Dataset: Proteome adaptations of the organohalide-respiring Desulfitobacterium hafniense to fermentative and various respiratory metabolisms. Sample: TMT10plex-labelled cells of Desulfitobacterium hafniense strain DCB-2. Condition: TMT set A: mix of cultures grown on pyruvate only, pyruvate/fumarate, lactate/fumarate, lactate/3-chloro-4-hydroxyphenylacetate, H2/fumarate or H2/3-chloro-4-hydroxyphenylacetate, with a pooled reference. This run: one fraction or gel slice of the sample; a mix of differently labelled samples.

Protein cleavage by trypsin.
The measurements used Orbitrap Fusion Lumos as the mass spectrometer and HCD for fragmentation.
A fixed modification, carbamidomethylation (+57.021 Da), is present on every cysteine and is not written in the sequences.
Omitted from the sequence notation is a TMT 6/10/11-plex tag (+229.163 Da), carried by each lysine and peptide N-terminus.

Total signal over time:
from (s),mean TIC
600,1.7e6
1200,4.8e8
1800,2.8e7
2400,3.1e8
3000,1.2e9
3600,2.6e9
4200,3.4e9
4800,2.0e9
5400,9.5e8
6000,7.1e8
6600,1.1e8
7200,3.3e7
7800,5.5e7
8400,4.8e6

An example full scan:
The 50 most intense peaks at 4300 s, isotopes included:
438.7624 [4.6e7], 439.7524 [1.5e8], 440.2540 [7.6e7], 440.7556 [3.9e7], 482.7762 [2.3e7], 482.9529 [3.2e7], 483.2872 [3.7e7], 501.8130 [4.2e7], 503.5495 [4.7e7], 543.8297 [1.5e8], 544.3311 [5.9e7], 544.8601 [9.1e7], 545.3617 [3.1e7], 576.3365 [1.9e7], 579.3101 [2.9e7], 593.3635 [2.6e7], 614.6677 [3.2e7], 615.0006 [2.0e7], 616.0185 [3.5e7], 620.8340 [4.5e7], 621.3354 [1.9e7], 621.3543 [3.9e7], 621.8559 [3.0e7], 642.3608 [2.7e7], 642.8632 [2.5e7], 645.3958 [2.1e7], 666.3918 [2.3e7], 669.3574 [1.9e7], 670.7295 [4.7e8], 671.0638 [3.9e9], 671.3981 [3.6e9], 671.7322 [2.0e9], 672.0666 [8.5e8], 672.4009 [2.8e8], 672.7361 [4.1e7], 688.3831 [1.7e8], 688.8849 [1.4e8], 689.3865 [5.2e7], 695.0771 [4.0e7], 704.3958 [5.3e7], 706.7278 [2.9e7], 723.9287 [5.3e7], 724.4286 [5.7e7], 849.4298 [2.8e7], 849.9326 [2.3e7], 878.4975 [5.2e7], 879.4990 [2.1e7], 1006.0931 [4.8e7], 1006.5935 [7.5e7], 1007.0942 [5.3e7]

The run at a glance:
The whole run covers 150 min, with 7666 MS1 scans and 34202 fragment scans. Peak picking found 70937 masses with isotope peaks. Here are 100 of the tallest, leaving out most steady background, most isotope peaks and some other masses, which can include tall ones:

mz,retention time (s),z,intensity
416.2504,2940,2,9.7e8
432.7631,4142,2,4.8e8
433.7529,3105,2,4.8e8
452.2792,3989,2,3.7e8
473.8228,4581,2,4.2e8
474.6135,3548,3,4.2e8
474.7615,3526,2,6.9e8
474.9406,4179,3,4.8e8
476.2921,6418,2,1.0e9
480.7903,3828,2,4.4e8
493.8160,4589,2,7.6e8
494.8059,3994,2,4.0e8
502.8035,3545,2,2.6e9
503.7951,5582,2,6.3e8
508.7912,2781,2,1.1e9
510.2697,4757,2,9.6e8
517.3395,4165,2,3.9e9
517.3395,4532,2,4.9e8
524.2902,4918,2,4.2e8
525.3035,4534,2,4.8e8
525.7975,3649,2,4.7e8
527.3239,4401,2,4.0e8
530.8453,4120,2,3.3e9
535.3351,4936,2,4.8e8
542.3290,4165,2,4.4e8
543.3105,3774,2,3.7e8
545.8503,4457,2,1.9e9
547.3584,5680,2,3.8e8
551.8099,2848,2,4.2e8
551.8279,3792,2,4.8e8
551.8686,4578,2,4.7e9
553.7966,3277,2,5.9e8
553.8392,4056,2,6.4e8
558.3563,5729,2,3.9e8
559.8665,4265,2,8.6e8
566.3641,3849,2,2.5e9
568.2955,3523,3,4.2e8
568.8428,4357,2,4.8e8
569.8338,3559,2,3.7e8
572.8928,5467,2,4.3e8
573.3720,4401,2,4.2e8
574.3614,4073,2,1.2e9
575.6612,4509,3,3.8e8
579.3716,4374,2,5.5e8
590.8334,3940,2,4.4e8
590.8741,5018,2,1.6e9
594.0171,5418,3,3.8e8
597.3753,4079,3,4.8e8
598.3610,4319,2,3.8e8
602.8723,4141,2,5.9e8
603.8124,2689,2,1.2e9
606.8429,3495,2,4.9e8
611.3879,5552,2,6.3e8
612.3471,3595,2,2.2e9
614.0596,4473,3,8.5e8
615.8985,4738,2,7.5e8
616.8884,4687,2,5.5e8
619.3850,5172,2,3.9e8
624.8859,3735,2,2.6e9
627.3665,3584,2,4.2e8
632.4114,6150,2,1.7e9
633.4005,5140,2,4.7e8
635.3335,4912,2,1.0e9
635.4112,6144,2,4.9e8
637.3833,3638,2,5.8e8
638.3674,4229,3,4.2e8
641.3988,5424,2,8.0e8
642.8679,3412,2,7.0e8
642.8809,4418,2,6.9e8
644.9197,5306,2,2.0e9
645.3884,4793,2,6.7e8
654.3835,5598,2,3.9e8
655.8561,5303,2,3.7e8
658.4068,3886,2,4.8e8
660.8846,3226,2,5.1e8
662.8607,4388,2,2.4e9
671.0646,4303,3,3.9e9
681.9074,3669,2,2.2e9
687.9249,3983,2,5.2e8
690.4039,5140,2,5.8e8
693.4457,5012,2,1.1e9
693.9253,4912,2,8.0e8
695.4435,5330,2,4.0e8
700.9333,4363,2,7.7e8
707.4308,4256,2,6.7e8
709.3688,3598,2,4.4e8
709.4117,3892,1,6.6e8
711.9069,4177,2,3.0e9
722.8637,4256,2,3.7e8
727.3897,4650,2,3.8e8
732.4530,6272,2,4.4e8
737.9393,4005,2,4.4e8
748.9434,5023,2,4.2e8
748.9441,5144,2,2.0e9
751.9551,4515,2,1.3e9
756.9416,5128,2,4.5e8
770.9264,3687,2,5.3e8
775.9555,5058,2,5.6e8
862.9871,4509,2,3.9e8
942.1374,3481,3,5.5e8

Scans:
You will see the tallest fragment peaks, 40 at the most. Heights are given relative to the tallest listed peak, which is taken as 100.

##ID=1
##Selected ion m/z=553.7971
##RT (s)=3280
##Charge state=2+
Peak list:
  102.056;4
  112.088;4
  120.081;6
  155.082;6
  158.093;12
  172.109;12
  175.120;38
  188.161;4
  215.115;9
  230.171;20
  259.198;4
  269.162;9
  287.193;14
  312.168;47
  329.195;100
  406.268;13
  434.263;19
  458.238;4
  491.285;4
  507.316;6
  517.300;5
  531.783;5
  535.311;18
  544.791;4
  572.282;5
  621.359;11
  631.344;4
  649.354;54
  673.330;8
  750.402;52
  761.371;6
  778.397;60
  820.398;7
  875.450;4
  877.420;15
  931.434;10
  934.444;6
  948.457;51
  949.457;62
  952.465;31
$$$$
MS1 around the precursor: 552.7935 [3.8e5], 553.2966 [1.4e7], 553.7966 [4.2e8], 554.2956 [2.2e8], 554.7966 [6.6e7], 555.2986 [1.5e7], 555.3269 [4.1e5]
Peak annotations: y1 +R at 175.120; y3 +PG at 329.195; y4 +E at 458.238; y5 +N at 572.282; y6 +T at 673.330; y7 +F at 820.398; b1 +G at 287.193; b2 +F at 434.263; b3 +T at 535.311; b4 +N at 649.354; b5 +E at 778.397; b6 +P at 875.450; y1-NH3 at 158.093; y2-NH3 at 215.115; y3-NH3 at 312.168; b3-H2O at 517.300; b4-H2O at 631.344; b5-NH3 at 761.371; a1 at 259.198; a2 at 406.268; a3 at 507.316; a4 at 621.359; a5 at 750.402; precursor-H2O^2 at 544.791; internal PG at 155.082; immonium E at 102.056; immonium R-NH3 at 112.088; immonium F at 120.081; intact tag at 230.171
Plausible peptides:
  GFTNEPGR (firm)
From: Uncharacterized protein (Dhaf_0281, B8G0T0)

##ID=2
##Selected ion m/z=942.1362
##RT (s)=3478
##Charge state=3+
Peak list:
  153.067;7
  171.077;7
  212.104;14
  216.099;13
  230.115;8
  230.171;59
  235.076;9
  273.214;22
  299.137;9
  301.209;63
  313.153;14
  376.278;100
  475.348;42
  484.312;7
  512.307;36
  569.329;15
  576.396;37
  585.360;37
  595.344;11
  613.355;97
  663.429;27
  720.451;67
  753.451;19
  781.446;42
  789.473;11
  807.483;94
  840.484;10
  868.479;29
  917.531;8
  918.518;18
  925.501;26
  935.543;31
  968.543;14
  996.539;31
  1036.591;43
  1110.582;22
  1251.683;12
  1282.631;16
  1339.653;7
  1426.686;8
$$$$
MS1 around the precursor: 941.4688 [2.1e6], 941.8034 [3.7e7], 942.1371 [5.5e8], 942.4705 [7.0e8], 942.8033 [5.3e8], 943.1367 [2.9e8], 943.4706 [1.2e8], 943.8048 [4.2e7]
Peak annotations: y1 +K at 376.278; y2 +V at 475.348; y3 +T at 576.396; y4 +S at 663.429; y5 +G at 720.451; y6 +S at 807.483; y7 +Q at 935.543; y8 +T at 1036.591; y10 +SQ at 1251.683; b1 +A at 301.209; b3 +PN at 512.307; b4 +T at 613.355; b6 +PA at 781.446; b7 +S at 868.479; b8 +G at 925.501; b9 +A at 996.539; b10 +N at 1110.582; b12 +GD at 1282.631; b13 +G at 1339.653; b14 +S at 1426.686; y6-H2O at 789.473; y7-H2O at 917.531; y7-NH3 at 918.518; b4-H2O at 595.344; a1 at 273.214; a3 at 484.312; a4 at 585.360; a6 at 753.451; a7 at 840.484; a9 at 968.543; internal PN at 212.104; internal NT at 216.099; internal QT at 230.115; internal SM[+15.9949] at 235.076; internal PNT at 313.153; intact tag at 230.171
Plausible peptides:
  APNTPASGANGDGSM[+15.9949]SQTQSGSTVK (firm)
From: Protease 1 (P15636, Achromobacter lyticus), a common contaminant

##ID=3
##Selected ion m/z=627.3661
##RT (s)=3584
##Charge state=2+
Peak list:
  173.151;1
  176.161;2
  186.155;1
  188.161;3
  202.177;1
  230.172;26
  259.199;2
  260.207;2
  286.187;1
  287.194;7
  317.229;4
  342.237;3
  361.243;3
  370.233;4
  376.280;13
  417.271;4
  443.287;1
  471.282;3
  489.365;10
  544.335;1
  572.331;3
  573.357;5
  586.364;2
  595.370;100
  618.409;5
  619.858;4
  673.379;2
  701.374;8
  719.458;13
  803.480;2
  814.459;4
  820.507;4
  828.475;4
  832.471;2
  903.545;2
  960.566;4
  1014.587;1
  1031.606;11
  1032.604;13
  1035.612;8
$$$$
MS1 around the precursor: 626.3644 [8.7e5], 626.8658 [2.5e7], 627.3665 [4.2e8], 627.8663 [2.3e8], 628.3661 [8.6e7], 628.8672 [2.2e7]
Peak annotations: y1 +K at 376.280; y2 +L at 489.365; y3 +E at 618.409; y4 +T at 719.458; y5 +T at 820.507; b1 +G at 287.194; y5-NH3 at 803.480; y6-CH4SO at 903.545; b2-CH4SO at 370.233; b3-CH4SO at 471.282; b4-CH4SO at 572.331; b5-CH4SO at 701.374; b6-CH4SO at 814.459; a1 at 259.199; precursor-CH4SO^2 at 595.370; intact tag at 230.172
Plausible peptides:
  GM[+15.9949]TTELK (firm)
From: Chaperonin GroEL (groEL, B8FNT7)

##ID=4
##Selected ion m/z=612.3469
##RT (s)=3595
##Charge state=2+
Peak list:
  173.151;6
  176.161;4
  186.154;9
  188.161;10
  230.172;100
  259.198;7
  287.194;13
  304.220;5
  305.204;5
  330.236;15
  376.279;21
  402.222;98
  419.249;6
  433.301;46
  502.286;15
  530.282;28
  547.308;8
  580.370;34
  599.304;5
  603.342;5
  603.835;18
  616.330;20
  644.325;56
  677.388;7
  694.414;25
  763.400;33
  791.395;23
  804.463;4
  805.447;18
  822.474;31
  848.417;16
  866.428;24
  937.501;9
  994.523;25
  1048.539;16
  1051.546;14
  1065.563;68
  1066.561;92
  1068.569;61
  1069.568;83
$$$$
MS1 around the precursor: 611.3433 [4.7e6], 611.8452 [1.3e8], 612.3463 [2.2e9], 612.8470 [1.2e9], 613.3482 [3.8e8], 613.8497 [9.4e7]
Peak annotations: y1 +K at 376.279; y2 +G at 433.301; y3 +F at 580.370; y4 +N at 694.414; y5 +Q at 822.474; y6 +D at 937.501; b1 +G at 287.194; b2 +D at 402.222; b3 +Q at 530.282; b4 +N at 644.325; b5 +F at 791.395; b6 +G at 848.417; y4-NH3 at 677.388; y5-NH3 at 805.447; a1 at 259.198; a3 at 502.286; a4 at 616.330; a5 at 763.400; precursor-H2O^2 at 603.342; precursor-NH3^2 at 603.835; intact tag at 230.172
Plausible peptides:
  GDQNFGK (firm)
From: Putative cell wall binding repeat 2-containing protein (Dhaf_4483, B8FWI6)

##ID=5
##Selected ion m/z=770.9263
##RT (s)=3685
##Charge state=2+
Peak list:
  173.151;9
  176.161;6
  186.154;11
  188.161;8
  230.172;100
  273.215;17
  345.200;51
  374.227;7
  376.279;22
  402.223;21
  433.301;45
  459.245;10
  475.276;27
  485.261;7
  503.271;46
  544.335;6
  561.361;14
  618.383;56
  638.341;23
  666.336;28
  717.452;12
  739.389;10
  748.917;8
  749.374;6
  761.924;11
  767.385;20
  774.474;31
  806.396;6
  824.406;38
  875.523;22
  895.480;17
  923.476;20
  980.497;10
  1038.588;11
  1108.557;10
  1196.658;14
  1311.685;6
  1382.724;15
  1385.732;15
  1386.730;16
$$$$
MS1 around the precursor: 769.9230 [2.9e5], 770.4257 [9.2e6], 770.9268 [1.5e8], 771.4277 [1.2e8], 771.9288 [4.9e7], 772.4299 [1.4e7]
Peak annotations: y1 +K at 376.279; y2 +G at 433.301; y3 +Q at 561.361; y4 +G at 618.383; y5 +V at 717.452; y6 +G at 774.474; y7 +T at 875.523; y8 +Y at 1038.588; y10 +GT at 1196.658; b1 +D at 345.200; b2 +G at 402.223; b3 +T at 503.271; b4 +Y at 666.336; b5 +T at 767.385; b6 +G at 824.406; b7 +V at 923.476; b8 +G at 980.497; b9 +Q at 1108.557; y3-NH3 at 544.335; b3-H2O at 485.261; b5-H2O at 749.374; b6-H2O at 806.396; a2 at 374.227; a3 at 475.276; a4 at 638.341; a5 at 739.389; a7 at 895.480; precursor-H2O^2 at 761.924; intact tag at 230.172
Plausible peptides:
  DGTYTGVGQGK (firm)
From: Urocanate reductase (Dhaf_4309, B8FUP4)

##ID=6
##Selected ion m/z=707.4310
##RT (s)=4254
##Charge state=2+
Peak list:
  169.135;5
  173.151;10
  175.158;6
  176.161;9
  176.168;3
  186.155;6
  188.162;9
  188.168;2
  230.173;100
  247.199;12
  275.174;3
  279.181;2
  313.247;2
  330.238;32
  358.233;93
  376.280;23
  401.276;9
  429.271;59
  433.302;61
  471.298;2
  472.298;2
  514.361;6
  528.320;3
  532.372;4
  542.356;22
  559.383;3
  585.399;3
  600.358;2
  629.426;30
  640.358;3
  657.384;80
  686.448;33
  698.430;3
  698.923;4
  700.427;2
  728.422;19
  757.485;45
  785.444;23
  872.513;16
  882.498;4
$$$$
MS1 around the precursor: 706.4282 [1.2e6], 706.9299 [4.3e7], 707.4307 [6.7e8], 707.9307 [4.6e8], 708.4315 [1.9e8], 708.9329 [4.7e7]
Peak annotations: y1 +K at 376.280; y2 +G at 433.302; y3 +V at 532.372; y4 +P at 629.426; y5 +G at 686.448; y6 +A at 757.485; y7 +D at 872.513; b1 +Q at 358.233; b2 +A at 429.271; b3 +L at 542.356; b4 +D at 657.384; b5 +A at 728.422; b6 +G at 785.444; b7 +P at 882.498; b4-NH3 at 640.358; a1 at 330.238; a2 at 401.276; a3 at 514.361; a5 at 700.427; precursor-H2O^2 at 698.430; precursor-NH3^2 at 698.923; intact tag at 230.173
Plausible peptides:
  QALDAGPVGK (firm)
From: Major membrane immunogen, membrane-anchored lipoprotein (Dhaf_1503, B8FP30)

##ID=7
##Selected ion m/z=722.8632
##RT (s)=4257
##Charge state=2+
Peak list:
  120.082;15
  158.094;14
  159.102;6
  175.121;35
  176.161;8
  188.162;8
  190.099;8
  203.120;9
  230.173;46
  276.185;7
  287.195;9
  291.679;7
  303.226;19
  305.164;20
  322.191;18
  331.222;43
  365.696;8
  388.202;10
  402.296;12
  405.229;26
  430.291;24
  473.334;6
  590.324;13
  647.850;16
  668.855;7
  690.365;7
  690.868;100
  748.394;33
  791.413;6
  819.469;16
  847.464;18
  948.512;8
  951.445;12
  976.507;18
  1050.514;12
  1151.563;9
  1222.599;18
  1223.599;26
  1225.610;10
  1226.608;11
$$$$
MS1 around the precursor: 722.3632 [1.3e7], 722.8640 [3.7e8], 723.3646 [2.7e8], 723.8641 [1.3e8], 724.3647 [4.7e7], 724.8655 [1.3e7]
Peak annotations: y1 +R at 175.121; y2 +F at 322.191; b1 +T at 331.222; b2 +V at 430.291; b3 +C at 590.324; b5 +TG at 748.394; b6 +V at 847.464; b7 +E at 976.507; y1-NH3 at 158.094; y2-NH3 at 305.164; y3-CH4SO at 405.229; y6-CH4SO at 690.365; y7-CH4SO at 791.413; y8-CH4SO at 951.445; y9-CH4SO at 1050.514; a1 at 303.226; a2 at 402.296; a6 at 819.469; a7 at 948.512; precursor-CH4SO^2 at 690.868; immonium F at 120.082; intact tag at 230.173
Plausible peptides:
  TVCTGVEM[+15.9949]FR (firm)
From: Elongation factor Tu (tuf, B8G1W4)

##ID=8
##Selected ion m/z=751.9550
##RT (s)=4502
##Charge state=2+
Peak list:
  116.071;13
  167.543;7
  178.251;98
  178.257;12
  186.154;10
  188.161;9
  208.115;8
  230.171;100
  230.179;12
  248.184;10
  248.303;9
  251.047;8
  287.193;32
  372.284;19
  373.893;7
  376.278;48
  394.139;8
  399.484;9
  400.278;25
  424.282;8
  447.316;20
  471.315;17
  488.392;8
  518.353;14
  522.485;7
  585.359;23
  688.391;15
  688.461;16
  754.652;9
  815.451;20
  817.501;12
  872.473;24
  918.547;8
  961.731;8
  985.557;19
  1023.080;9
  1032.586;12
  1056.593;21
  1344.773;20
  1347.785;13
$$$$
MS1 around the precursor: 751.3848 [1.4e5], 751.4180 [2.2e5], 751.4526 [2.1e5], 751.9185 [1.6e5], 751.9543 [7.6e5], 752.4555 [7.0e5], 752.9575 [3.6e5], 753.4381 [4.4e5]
Peak annotations: y1 +K at 376.278; y2 +A at 447.316; y3 +A at 518.353; y5 +GL at 688.461; y6 +E at 817.501; y7 +T at 918.547; y8 +N at 1032.586; b1 +G at 287.193; b2 +L at 400.278; b3 +A at 471.315; b4 +N at 585.359; b6 +TE at 815.451; b7 +G at 872.473; b8 +L at 985.557; b9 +A at 1056.593; a2 at 372.284; intact tag at 230.171
Plausible peptides:
  GLANTEGLAAK (firm)
From: Uncharacterized protein (Dhaf_3720, B8FRH6)

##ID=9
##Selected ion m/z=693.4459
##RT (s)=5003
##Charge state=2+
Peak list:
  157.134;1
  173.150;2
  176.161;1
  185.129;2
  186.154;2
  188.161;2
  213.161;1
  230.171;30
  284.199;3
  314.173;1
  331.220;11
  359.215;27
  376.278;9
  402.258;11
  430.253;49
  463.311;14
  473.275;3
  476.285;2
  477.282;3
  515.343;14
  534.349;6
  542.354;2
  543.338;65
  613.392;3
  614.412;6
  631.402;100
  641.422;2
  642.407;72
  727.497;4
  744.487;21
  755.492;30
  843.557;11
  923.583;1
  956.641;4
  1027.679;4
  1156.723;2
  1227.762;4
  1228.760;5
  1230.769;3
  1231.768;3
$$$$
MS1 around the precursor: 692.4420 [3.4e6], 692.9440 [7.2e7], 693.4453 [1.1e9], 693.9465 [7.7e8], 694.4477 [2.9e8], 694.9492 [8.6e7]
Peak annotations: y1 +K at 376.278; y2 +S at 463.311; y3 +A at 534.349; y4 +P at 631.402; y5 +I at 744.487; y6 +V at 843.557; y7 +I at 956.641; y8 +A at 1027.679; b1 +E at 359.215; b2 +A at 430.253; b3 +I at 543.338; b4 +V at 642.407; b5 +I at 755.492; b7 +PA at 923.583; y4-H2O at 613.392; a1 at 331.220; a2 at 402.258; a3 at 515.343; a4 at 614.412; a5 at 727.497; internal AI-CO at 157.134; internal AI at 185.129; internal IV at 213.161; internal AIV at 284.199; intact tag at 230.171
Plausible peptides:
  EAIVIPASK (firm)
From: Histone family protein DNA-binding protein (Dhaf_0135, B8FZC1)

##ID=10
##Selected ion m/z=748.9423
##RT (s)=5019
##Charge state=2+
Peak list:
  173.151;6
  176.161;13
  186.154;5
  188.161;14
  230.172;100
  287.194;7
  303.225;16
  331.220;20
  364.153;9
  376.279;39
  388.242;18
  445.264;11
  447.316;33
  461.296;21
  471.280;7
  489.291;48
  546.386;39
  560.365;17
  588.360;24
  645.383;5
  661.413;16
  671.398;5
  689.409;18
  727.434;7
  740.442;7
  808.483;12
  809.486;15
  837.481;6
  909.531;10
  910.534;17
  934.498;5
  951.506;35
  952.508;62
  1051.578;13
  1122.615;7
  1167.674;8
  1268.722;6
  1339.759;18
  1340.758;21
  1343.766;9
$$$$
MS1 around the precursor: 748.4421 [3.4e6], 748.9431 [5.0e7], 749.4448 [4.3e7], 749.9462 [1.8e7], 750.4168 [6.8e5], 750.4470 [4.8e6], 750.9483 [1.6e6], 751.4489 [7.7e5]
Peak annotations: y1 +K at 376.279; y2 +A at 447.316; y3 +V at 546.386; y4 +D at 661.413; y5 +F at 808.483; y6 +T at 909.531; b1 +T at 331.220; b2 +G at 388.242; b3 +T at 489.291; b4 +V at 588.360; b5 +T at 689.409; b7 +FD at 951.506; b3-H2O at 471.280; b5-H2O at 671.398; a1 at 303.225; a3 at 461.296; a4 at 560.365; internal TFD at 364.153; intact tag at 230.172
Plausible peptides:
  TGTVTFDVAK (firm)
From: Large ribosomal subunit protein uL1 (rplA, B8G1V1)

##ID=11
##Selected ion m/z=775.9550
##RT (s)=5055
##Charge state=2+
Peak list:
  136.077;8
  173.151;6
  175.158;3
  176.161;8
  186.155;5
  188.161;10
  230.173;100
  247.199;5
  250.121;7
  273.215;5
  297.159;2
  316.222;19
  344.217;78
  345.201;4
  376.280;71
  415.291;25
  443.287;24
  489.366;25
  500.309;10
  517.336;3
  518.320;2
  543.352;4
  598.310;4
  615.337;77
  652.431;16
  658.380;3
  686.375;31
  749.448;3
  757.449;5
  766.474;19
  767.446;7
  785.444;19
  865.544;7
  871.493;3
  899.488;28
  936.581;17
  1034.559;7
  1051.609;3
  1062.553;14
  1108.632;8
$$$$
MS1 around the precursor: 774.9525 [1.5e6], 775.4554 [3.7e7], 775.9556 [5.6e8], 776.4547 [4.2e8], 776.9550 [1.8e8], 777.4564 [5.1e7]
Peak annotations: y1 +K at 376.280; y2 +I at 489.366; y3 +Y at 652.431; y4 +N at 766.474; y5 +V at 865.544; y6 +A at 936.581; y7 +D at 1051.609; y8 +G at 1108.632; b1 +N at 344.217; b2 +V at 443.287; b3 +G at 500.309; b4 +D at 615.337; b5 +A at 686.375; b6 +V at 785.444; b7 +N at 899.488; b8 +Y at 1062.553; y4-NH3 at 749.448; b4-NH3 at 598.310; a1 at 316.222; a2 at 415.291; a5 at 658.380; a6 at 757.449; a7 at 871.493; a8 at 1034.559; precursor-NH3^2 at 767.446; immonium Y at 136.077; intact tag at 230.173
Plausible peptides:
  NVGDAVNYIK (firm)
From: Acyl carrier protein (acpP, B8FRS2)

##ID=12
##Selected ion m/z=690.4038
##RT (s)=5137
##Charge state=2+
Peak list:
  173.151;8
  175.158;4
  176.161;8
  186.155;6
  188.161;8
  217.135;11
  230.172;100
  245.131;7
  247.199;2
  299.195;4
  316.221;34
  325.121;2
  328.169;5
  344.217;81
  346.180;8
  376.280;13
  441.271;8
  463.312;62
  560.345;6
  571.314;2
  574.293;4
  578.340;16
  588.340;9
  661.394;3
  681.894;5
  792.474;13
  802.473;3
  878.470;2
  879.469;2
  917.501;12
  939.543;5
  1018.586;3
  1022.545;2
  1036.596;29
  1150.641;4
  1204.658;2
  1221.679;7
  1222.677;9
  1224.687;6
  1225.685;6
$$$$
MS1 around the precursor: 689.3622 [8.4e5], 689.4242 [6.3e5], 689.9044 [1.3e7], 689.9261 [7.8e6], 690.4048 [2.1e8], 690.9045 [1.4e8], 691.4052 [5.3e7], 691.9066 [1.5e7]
Peak annotations: y1 +K at 376.280; y2 +S at 463.312; y3 +D at 578.340; y5 +TL at 792.474; y6 +F at 939.543; y7 +P at 1036.596; b1 +N at 344.217; b2 +P at 441.271; b3 +F at 588.340; b5 +TL at 802.473; b6 +D at 917.501; y7-H2O at 1018.586; b3-NH3 at 571.314; a1 at 316.221; a3 at 560.345; precursor-NH3^2 at 681.894; internal PF-CO at 217.135; internal PF at 245.131; internal PFT-H2O at 328.169; internal PFT at 346.180; internal PFTLD at 574.293; intact tag at 230.172
Plausible peptides:
  NPFTLDSK (firm)
From: Pyruvate:ferredoxin oxidoreductase (Dhaf_0054, B8FY18)

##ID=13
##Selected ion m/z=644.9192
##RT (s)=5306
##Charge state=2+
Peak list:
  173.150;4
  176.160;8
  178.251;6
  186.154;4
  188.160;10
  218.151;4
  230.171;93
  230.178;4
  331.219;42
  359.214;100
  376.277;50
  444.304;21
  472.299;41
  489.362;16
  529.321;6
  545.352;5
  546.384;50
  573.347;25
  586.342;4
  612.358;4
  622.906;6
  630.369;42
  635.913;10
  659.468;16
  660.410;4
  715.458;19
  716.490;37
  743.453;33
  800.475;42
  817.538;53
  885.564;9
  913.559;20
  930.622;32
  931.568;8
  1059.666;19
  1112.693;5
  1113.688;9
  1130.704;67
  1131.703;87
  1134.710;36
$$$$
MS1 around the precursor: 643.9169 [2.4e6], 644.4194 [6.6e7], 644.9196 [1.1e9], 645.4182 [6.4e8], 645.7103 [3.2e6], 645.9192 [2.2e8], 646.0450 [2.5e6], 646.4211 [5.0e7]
Peak annotations: y1 +K at 376.277; y2 +L at 489.362; y3 +G at 546.384; y4 +L at 659.468; y5 +G at 716.490; y6 +T at 817.538; y7 +I at 930.622; b1 +E at 359.214; b2 +I at 472.299; b3 +T at 573.347; b4 +G at 630.369; b5 +L at 743.453; b6 +G at 800.475; b7 +L at 913.559; b4-H2O at 612.358; a1 at 331.219; a2 at 444.304; a3 at 545.352; a5 at 715.458; a7 at 885.564; precursor-H2O^2 at 635.913; intact tag at 230.171
Plausible peptides:
  EITGLGLK (firm)
From: Large ribosomal subunit protein bL12 (rplL, B8G1V3)

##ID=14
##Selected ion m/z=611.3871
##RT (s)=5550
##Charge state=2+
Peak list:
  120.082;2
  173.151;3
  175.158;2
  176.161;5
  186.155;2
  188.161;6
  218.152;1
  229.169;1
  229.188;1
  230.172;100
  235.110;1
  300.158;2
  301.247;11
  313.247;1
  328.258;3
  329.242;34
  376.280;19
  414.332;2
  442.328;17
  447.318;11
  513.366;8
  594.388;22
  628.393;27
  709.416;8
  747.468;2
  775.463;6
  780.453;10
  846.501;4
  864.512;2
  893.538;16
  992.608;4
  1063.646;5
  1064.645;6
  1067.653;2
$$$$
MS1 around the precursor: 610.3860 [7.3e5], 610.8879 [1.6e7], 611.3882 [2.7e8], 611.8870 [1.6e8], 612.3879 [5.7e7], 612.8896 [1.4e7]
Peak annotations: y1 +K at 376.280; y2 +A at 447.318; y3 +F at 594.388; y4 +D at 709.416; y5 +A at 780.453; y6 +L at 893.538; b1 +V at 329.242; b2 +L at 442.328; b3 +A at 513.366; b4 +D at 628.393; b5 +F at 775.463; b6 +A at 846.501; a1 at 301.247; a2 at 414.332; a5 at 747.468; internal LAD at 300.158; immonium F at 120.082; intact tag at 230.172
Plausible peptides:
  VLADFAK (firm)
From: Large ribosomal subunit protein uL10 (rplJ, B8G1V2)

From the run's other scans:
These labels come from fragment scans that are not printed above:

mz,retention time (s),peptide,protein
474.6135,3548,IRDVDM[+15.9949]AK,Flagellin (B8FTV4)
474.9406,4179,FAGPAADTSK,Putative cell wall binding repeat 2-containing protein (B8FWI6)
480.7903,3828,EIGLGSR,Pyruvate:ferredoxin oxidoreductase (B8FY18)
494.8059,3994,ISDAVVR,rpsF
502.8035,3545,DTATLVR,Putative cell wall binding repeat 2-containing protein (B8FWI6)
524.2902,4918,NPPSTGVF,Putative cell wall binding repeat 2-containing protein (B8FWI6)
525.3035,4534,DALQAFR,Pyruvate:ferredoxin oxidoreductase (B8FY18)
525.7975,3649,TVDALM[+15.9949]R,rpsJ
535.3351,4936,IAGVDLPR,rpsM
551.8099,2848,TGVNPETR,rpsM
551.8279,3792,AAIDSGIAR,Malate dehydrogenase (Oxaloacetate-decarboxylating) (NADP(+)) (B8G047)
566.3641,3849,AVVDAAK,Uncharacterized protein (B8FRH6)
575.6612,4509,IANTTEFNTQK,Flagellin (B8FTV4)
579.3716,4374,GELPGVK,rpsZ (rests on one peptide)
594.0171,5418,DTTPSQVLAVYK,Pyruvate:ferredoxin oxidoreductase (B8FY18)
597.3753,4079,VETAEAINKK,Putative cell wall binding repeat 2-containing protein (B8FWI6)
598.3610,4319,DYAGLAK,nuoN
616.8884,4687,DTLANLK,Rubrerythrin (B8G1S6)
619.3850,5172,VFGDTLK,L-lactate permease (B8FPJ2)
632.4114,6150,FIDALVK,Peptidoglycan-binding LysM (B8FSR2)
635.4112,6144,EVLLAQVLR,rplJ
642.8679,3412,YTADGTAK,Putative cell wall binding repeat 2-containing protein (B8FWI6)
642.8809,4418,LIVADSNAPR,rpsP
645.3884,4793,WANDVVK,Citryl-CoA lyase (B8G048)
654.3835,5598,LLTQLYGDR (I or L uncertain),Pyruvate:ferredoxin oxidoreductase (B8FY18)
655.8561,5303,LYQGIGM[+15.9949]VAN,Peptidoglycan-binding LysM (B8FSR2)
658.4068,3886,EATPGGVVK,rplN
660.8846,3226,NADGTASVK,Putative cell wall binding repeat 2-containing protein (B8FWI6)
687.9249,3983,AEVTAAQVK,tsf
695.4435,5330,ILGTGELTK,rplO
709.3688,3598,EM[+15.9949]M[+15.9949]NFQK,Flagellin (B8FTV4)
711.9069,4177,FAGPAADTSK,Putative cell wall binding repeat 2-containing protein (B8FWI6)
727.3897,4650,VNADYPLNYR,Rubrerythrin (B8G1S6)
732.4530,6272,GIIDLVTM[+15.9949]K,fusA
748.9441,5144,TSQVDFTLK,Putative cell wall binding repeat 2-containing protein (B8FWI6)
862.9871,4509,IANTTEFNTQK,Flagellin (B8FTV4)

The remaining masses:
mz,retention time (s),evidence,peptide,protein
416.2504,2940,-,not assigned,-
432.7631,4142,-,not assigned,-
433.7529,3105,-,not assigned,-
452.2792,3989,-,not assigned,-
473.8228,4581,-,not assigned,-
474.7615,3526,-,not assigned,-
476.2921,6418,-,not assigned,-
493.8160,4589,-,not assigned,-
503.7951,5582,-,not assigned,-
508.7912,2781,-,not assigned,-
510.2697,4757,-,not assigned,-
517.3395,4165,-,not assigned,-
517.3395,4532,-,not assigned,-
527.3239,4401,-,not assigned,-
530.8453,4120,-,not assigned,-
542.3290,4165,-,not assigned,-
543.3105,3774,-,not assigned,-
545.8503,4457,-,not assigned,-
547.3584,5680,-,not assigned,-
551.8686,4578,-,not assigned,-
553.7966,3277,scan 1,GFTNEPGR,Uncharacterized protein (B8G0T0)
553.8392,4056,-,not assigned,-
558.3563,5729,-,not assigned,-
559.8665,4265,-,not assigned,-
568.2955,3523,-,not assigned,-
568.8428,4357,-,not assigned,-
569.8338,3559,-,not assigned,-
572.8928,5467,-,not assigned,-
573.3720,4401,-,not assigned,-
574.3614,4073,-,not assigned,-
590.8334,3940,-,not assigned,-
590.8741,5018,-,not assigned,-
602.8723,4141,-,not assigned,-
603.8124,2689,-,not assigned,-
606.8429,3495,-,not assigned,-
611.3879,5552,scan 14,VLADFAK,rplJ
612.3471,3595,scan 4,GDQNFGK,Putative cell wall binding repeat 2-containing protein (B8FWI6)
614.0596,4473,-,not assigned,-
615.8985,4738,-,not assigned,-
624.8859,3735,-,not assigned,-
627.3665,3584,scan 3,GM[+15.9949]TTELK,groEL
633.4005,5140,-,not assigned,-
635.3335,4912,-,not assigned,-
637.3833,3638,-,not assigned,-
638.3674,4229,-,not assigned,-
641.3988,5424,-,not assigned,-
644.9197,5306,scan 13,EITGLGLK,rplL
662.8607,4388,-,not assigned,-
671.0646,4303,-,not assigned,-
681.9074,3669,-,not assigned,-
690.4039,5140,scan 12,NPFTLDSK,Pyruvate:ferredoxin oxidoreductase (B8FY18)
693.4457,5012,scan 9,EAIVIPASK,Histone family protein DNA-binding protein (B8FZC1)
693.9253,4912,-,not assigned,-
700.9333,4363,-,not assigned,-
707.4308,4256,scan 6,QALDAGPVGK,"Major membrane immunogen, membrane-anchored lipoprotein (B8FP30)"
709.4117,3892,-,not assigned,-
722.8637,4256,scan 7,TVCTGVEM[+15.9949]FR,tuf
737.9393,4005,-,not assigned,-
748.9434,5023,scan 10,TGTVTFDVAK,rplA
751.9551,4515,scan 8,GLANTEGLAAK,Uncharacterized protein (B8FRH6)
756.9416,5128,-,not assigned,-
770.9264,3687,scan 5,DGTYTGVGQGK,Urocanate reductase (B8FUP4)
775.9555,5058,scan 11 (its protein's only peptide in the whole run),NVGDAVNYIK,acpP (rests on one peptide)
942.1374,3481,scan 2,APNTPASGANGDGSM[+15.9949]SQTQSGSTVK,"Protease 1 (P15636) of Achromobacter lyticus, a contaminant"

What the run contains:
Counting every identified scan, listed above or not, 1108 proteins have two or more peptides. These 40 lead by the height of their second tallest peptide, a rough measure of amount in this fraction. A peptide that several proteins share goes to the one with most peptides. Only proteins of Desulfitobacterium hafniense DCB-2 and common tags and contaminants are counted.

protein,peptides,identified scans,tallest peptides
"Putative cell wall binding repeat 2-containing protein (Dhaf_4483, B8FWI6)",85,145,3.0e9 2.6e9 2.2e9
"Uncharacterized protein (Dhaf_3720, B8FRH6)",21,38,2.5e9 1.3e9 1.4e8
"Large ribosomal subunit protein uL10 (rplJ, B8G1V2)",10,17,6.3e8 4.9e8 3.2e8
"Pyruvate:ferredoxin oxidoreductase (Dhaf_0054, B8FY18)",49,86,5.8e8 4.8e8 4.4e8
"Flagellin (Dhaf_4189, B8FTV4)",17,36,4.4e8 4.2e8 3.9e8
"Small ribosomal subunit protein uS13 (rpsM, B8G1Z1)",4,8,4.8e8 4.2e8 3.1e8
"Rubrerythrin (Dhaf_0382, B8G1S6)",10,19,5.5e8 3.8e8 1.1e8
"Peptidoglycan-binding LysM (Dhaf_2242, B8FSR2)",19,39,1.7e9 3.7e8 2.5e8
"Small ribosomal subunit protein bS16 (rpsP, B8FRL6)",5,16,6.9e8 3.0e8 7.5e6
"Large ribosomal subunit protein uL18 (rplR, B8G1Y2)",4,6,3.5e8 3.0e8 1.3e8
"Hydrogen:quinone oxidoreductase (Dhaf_2742, B8FWF6)",12,20,3.2e8 2.7e8 2.3e8
"Elongation factor G (fusA, B8G1W3)",20,29,4.4e8 2.6e8 1.8e8
"Citryl-CoA lyase (Dhaf_3086, B8G048)",11,31,6.7e8 2.5e8 2.0e8
"Urocanate reductase (Dhaf_4309, B8FUP4)",21,37,5.3e8 2.4e8 2.2e8
"Large ribosomal subunit protein uL1 (rplA, B8G1V1)",5,7,4.2e8 2.4e8 1.2e8
"Chaperonin GroEL (groEL, B8FNT7)",7,13,4.2e8 2.3e8 2.0e8
"Extracellular solute-binding protein family 5 (Dhaf_3016, B8FZX8)",11,32,3.7e8 2.2e8 1.4e8
"Malate dehydrogenase (Oxaloacetate-decarboxylating) (NADP(+)) (Dhaf_3085, B8G047)",11,15,4.8e8 2.1e8 1.1e8
"Electron transfer flavoprotein small subunit (Dhaf_2776, B8FX81)",5,7,2.2e8 2.1e8 1.1e8
"Large ribosomal subunit protein uL22 (rplV, B8G1X1)",4,7,3.5e8 2.0e8 1.4e6
"Large ribosomal subunit protein uL29 (rpmC, B8G1X4)",3,6,2.5e8 1.9e8 5.7e5
"Rubrerythrin (Dhaf_2235, B8FSQ7)",9,18,1.8e8 1.6e8 8.9e7
"Small ribosomal subunit protein uS2 (rpsB, B8FRG5)",8,14,1.7e8 1.6e8 6.0e7
"DNA-directed RNA polymerase subunit beta' (rpoC, Q250N9)",24,35,1.6e8 1.5e8 6.6e7
"Peptidoglycan-binding LysM (Dhaf_2273, B8FSU3)",12,19,2.2e8 1.5e8 5.2e7
"Rhodanese domain protein (Dhaf_1513, B8FP40)",5,10,2.1e8 1.5e8 6.0e7
"Protein translocase subunit SecY (secY, B8G1Y6)",5,8,1.8e8 1.5e8 7.4e6
"Putative K(+)-stimulated pyrophosphate-energized sodium pump (hppA, B8FXV7)",13,25,2.1e8 1.4e8 7.6e7
"Major membrane immunogen, membrane-anchored lipoprotein (Dhaf_1503, B8FP30)",12,25,6.7e8 1.4e8 1.1e8
"Small ribosomal subunit protein uS7 (rpsG, B8G1W2)",9,17,1.9e8 1.4e8 6.9e7
"Nicotinate-nucleotide--dimethylbenzimidazole phosphoribosyltransferase (cobT, B8G2F3)",7,16,2.3e8 1.4e8 7.6e7
"Large ribosomal subunit protein uL15 (rplO, B8G1Y5)",9,11,4.0e8 1.4e8 4.0e7
"Large ribosomal subunit protein uL6 (rplF, B8G1Y1)",4,11,2.7e8 1.4e8 7.6e7
"Transcriptional regulator, AbrB family (Dhaf_0065, B8FY29)",7,9,2.4e8 1.4e8 1.8e7
"Small ribosomal subunit protein uS10 (rpsJ, B8G1W5)",2,5,4.7e8 1.4e8
"CO-methylating acetyl-CoA synthase (Dhaf_2797, B8FXA2)",16,31,1.9e8 1.3e8 1.1e8
"Large ribosomal subunit protein uL5 (rplE, B8G1X8)",8,18,1.9e8 1.3e8 7.7e7
"CO dehydrogenase/acetyl-CoA synthase delta subunit, TIM barrel (Dhaf_2793, B8FX98)",8,12,3.0e8 1.3e8 2.4e7
"DNA-directed RNA polymerase subunit alpha (rpoA, B8G1Z4)",8,10,1.4e8 1.3e8 8.9e7
"Preprotein translocase, YajC subunit (Dhaf_3621, B8FQV1)",3,4,1.6e8 1.3e8 1.5e6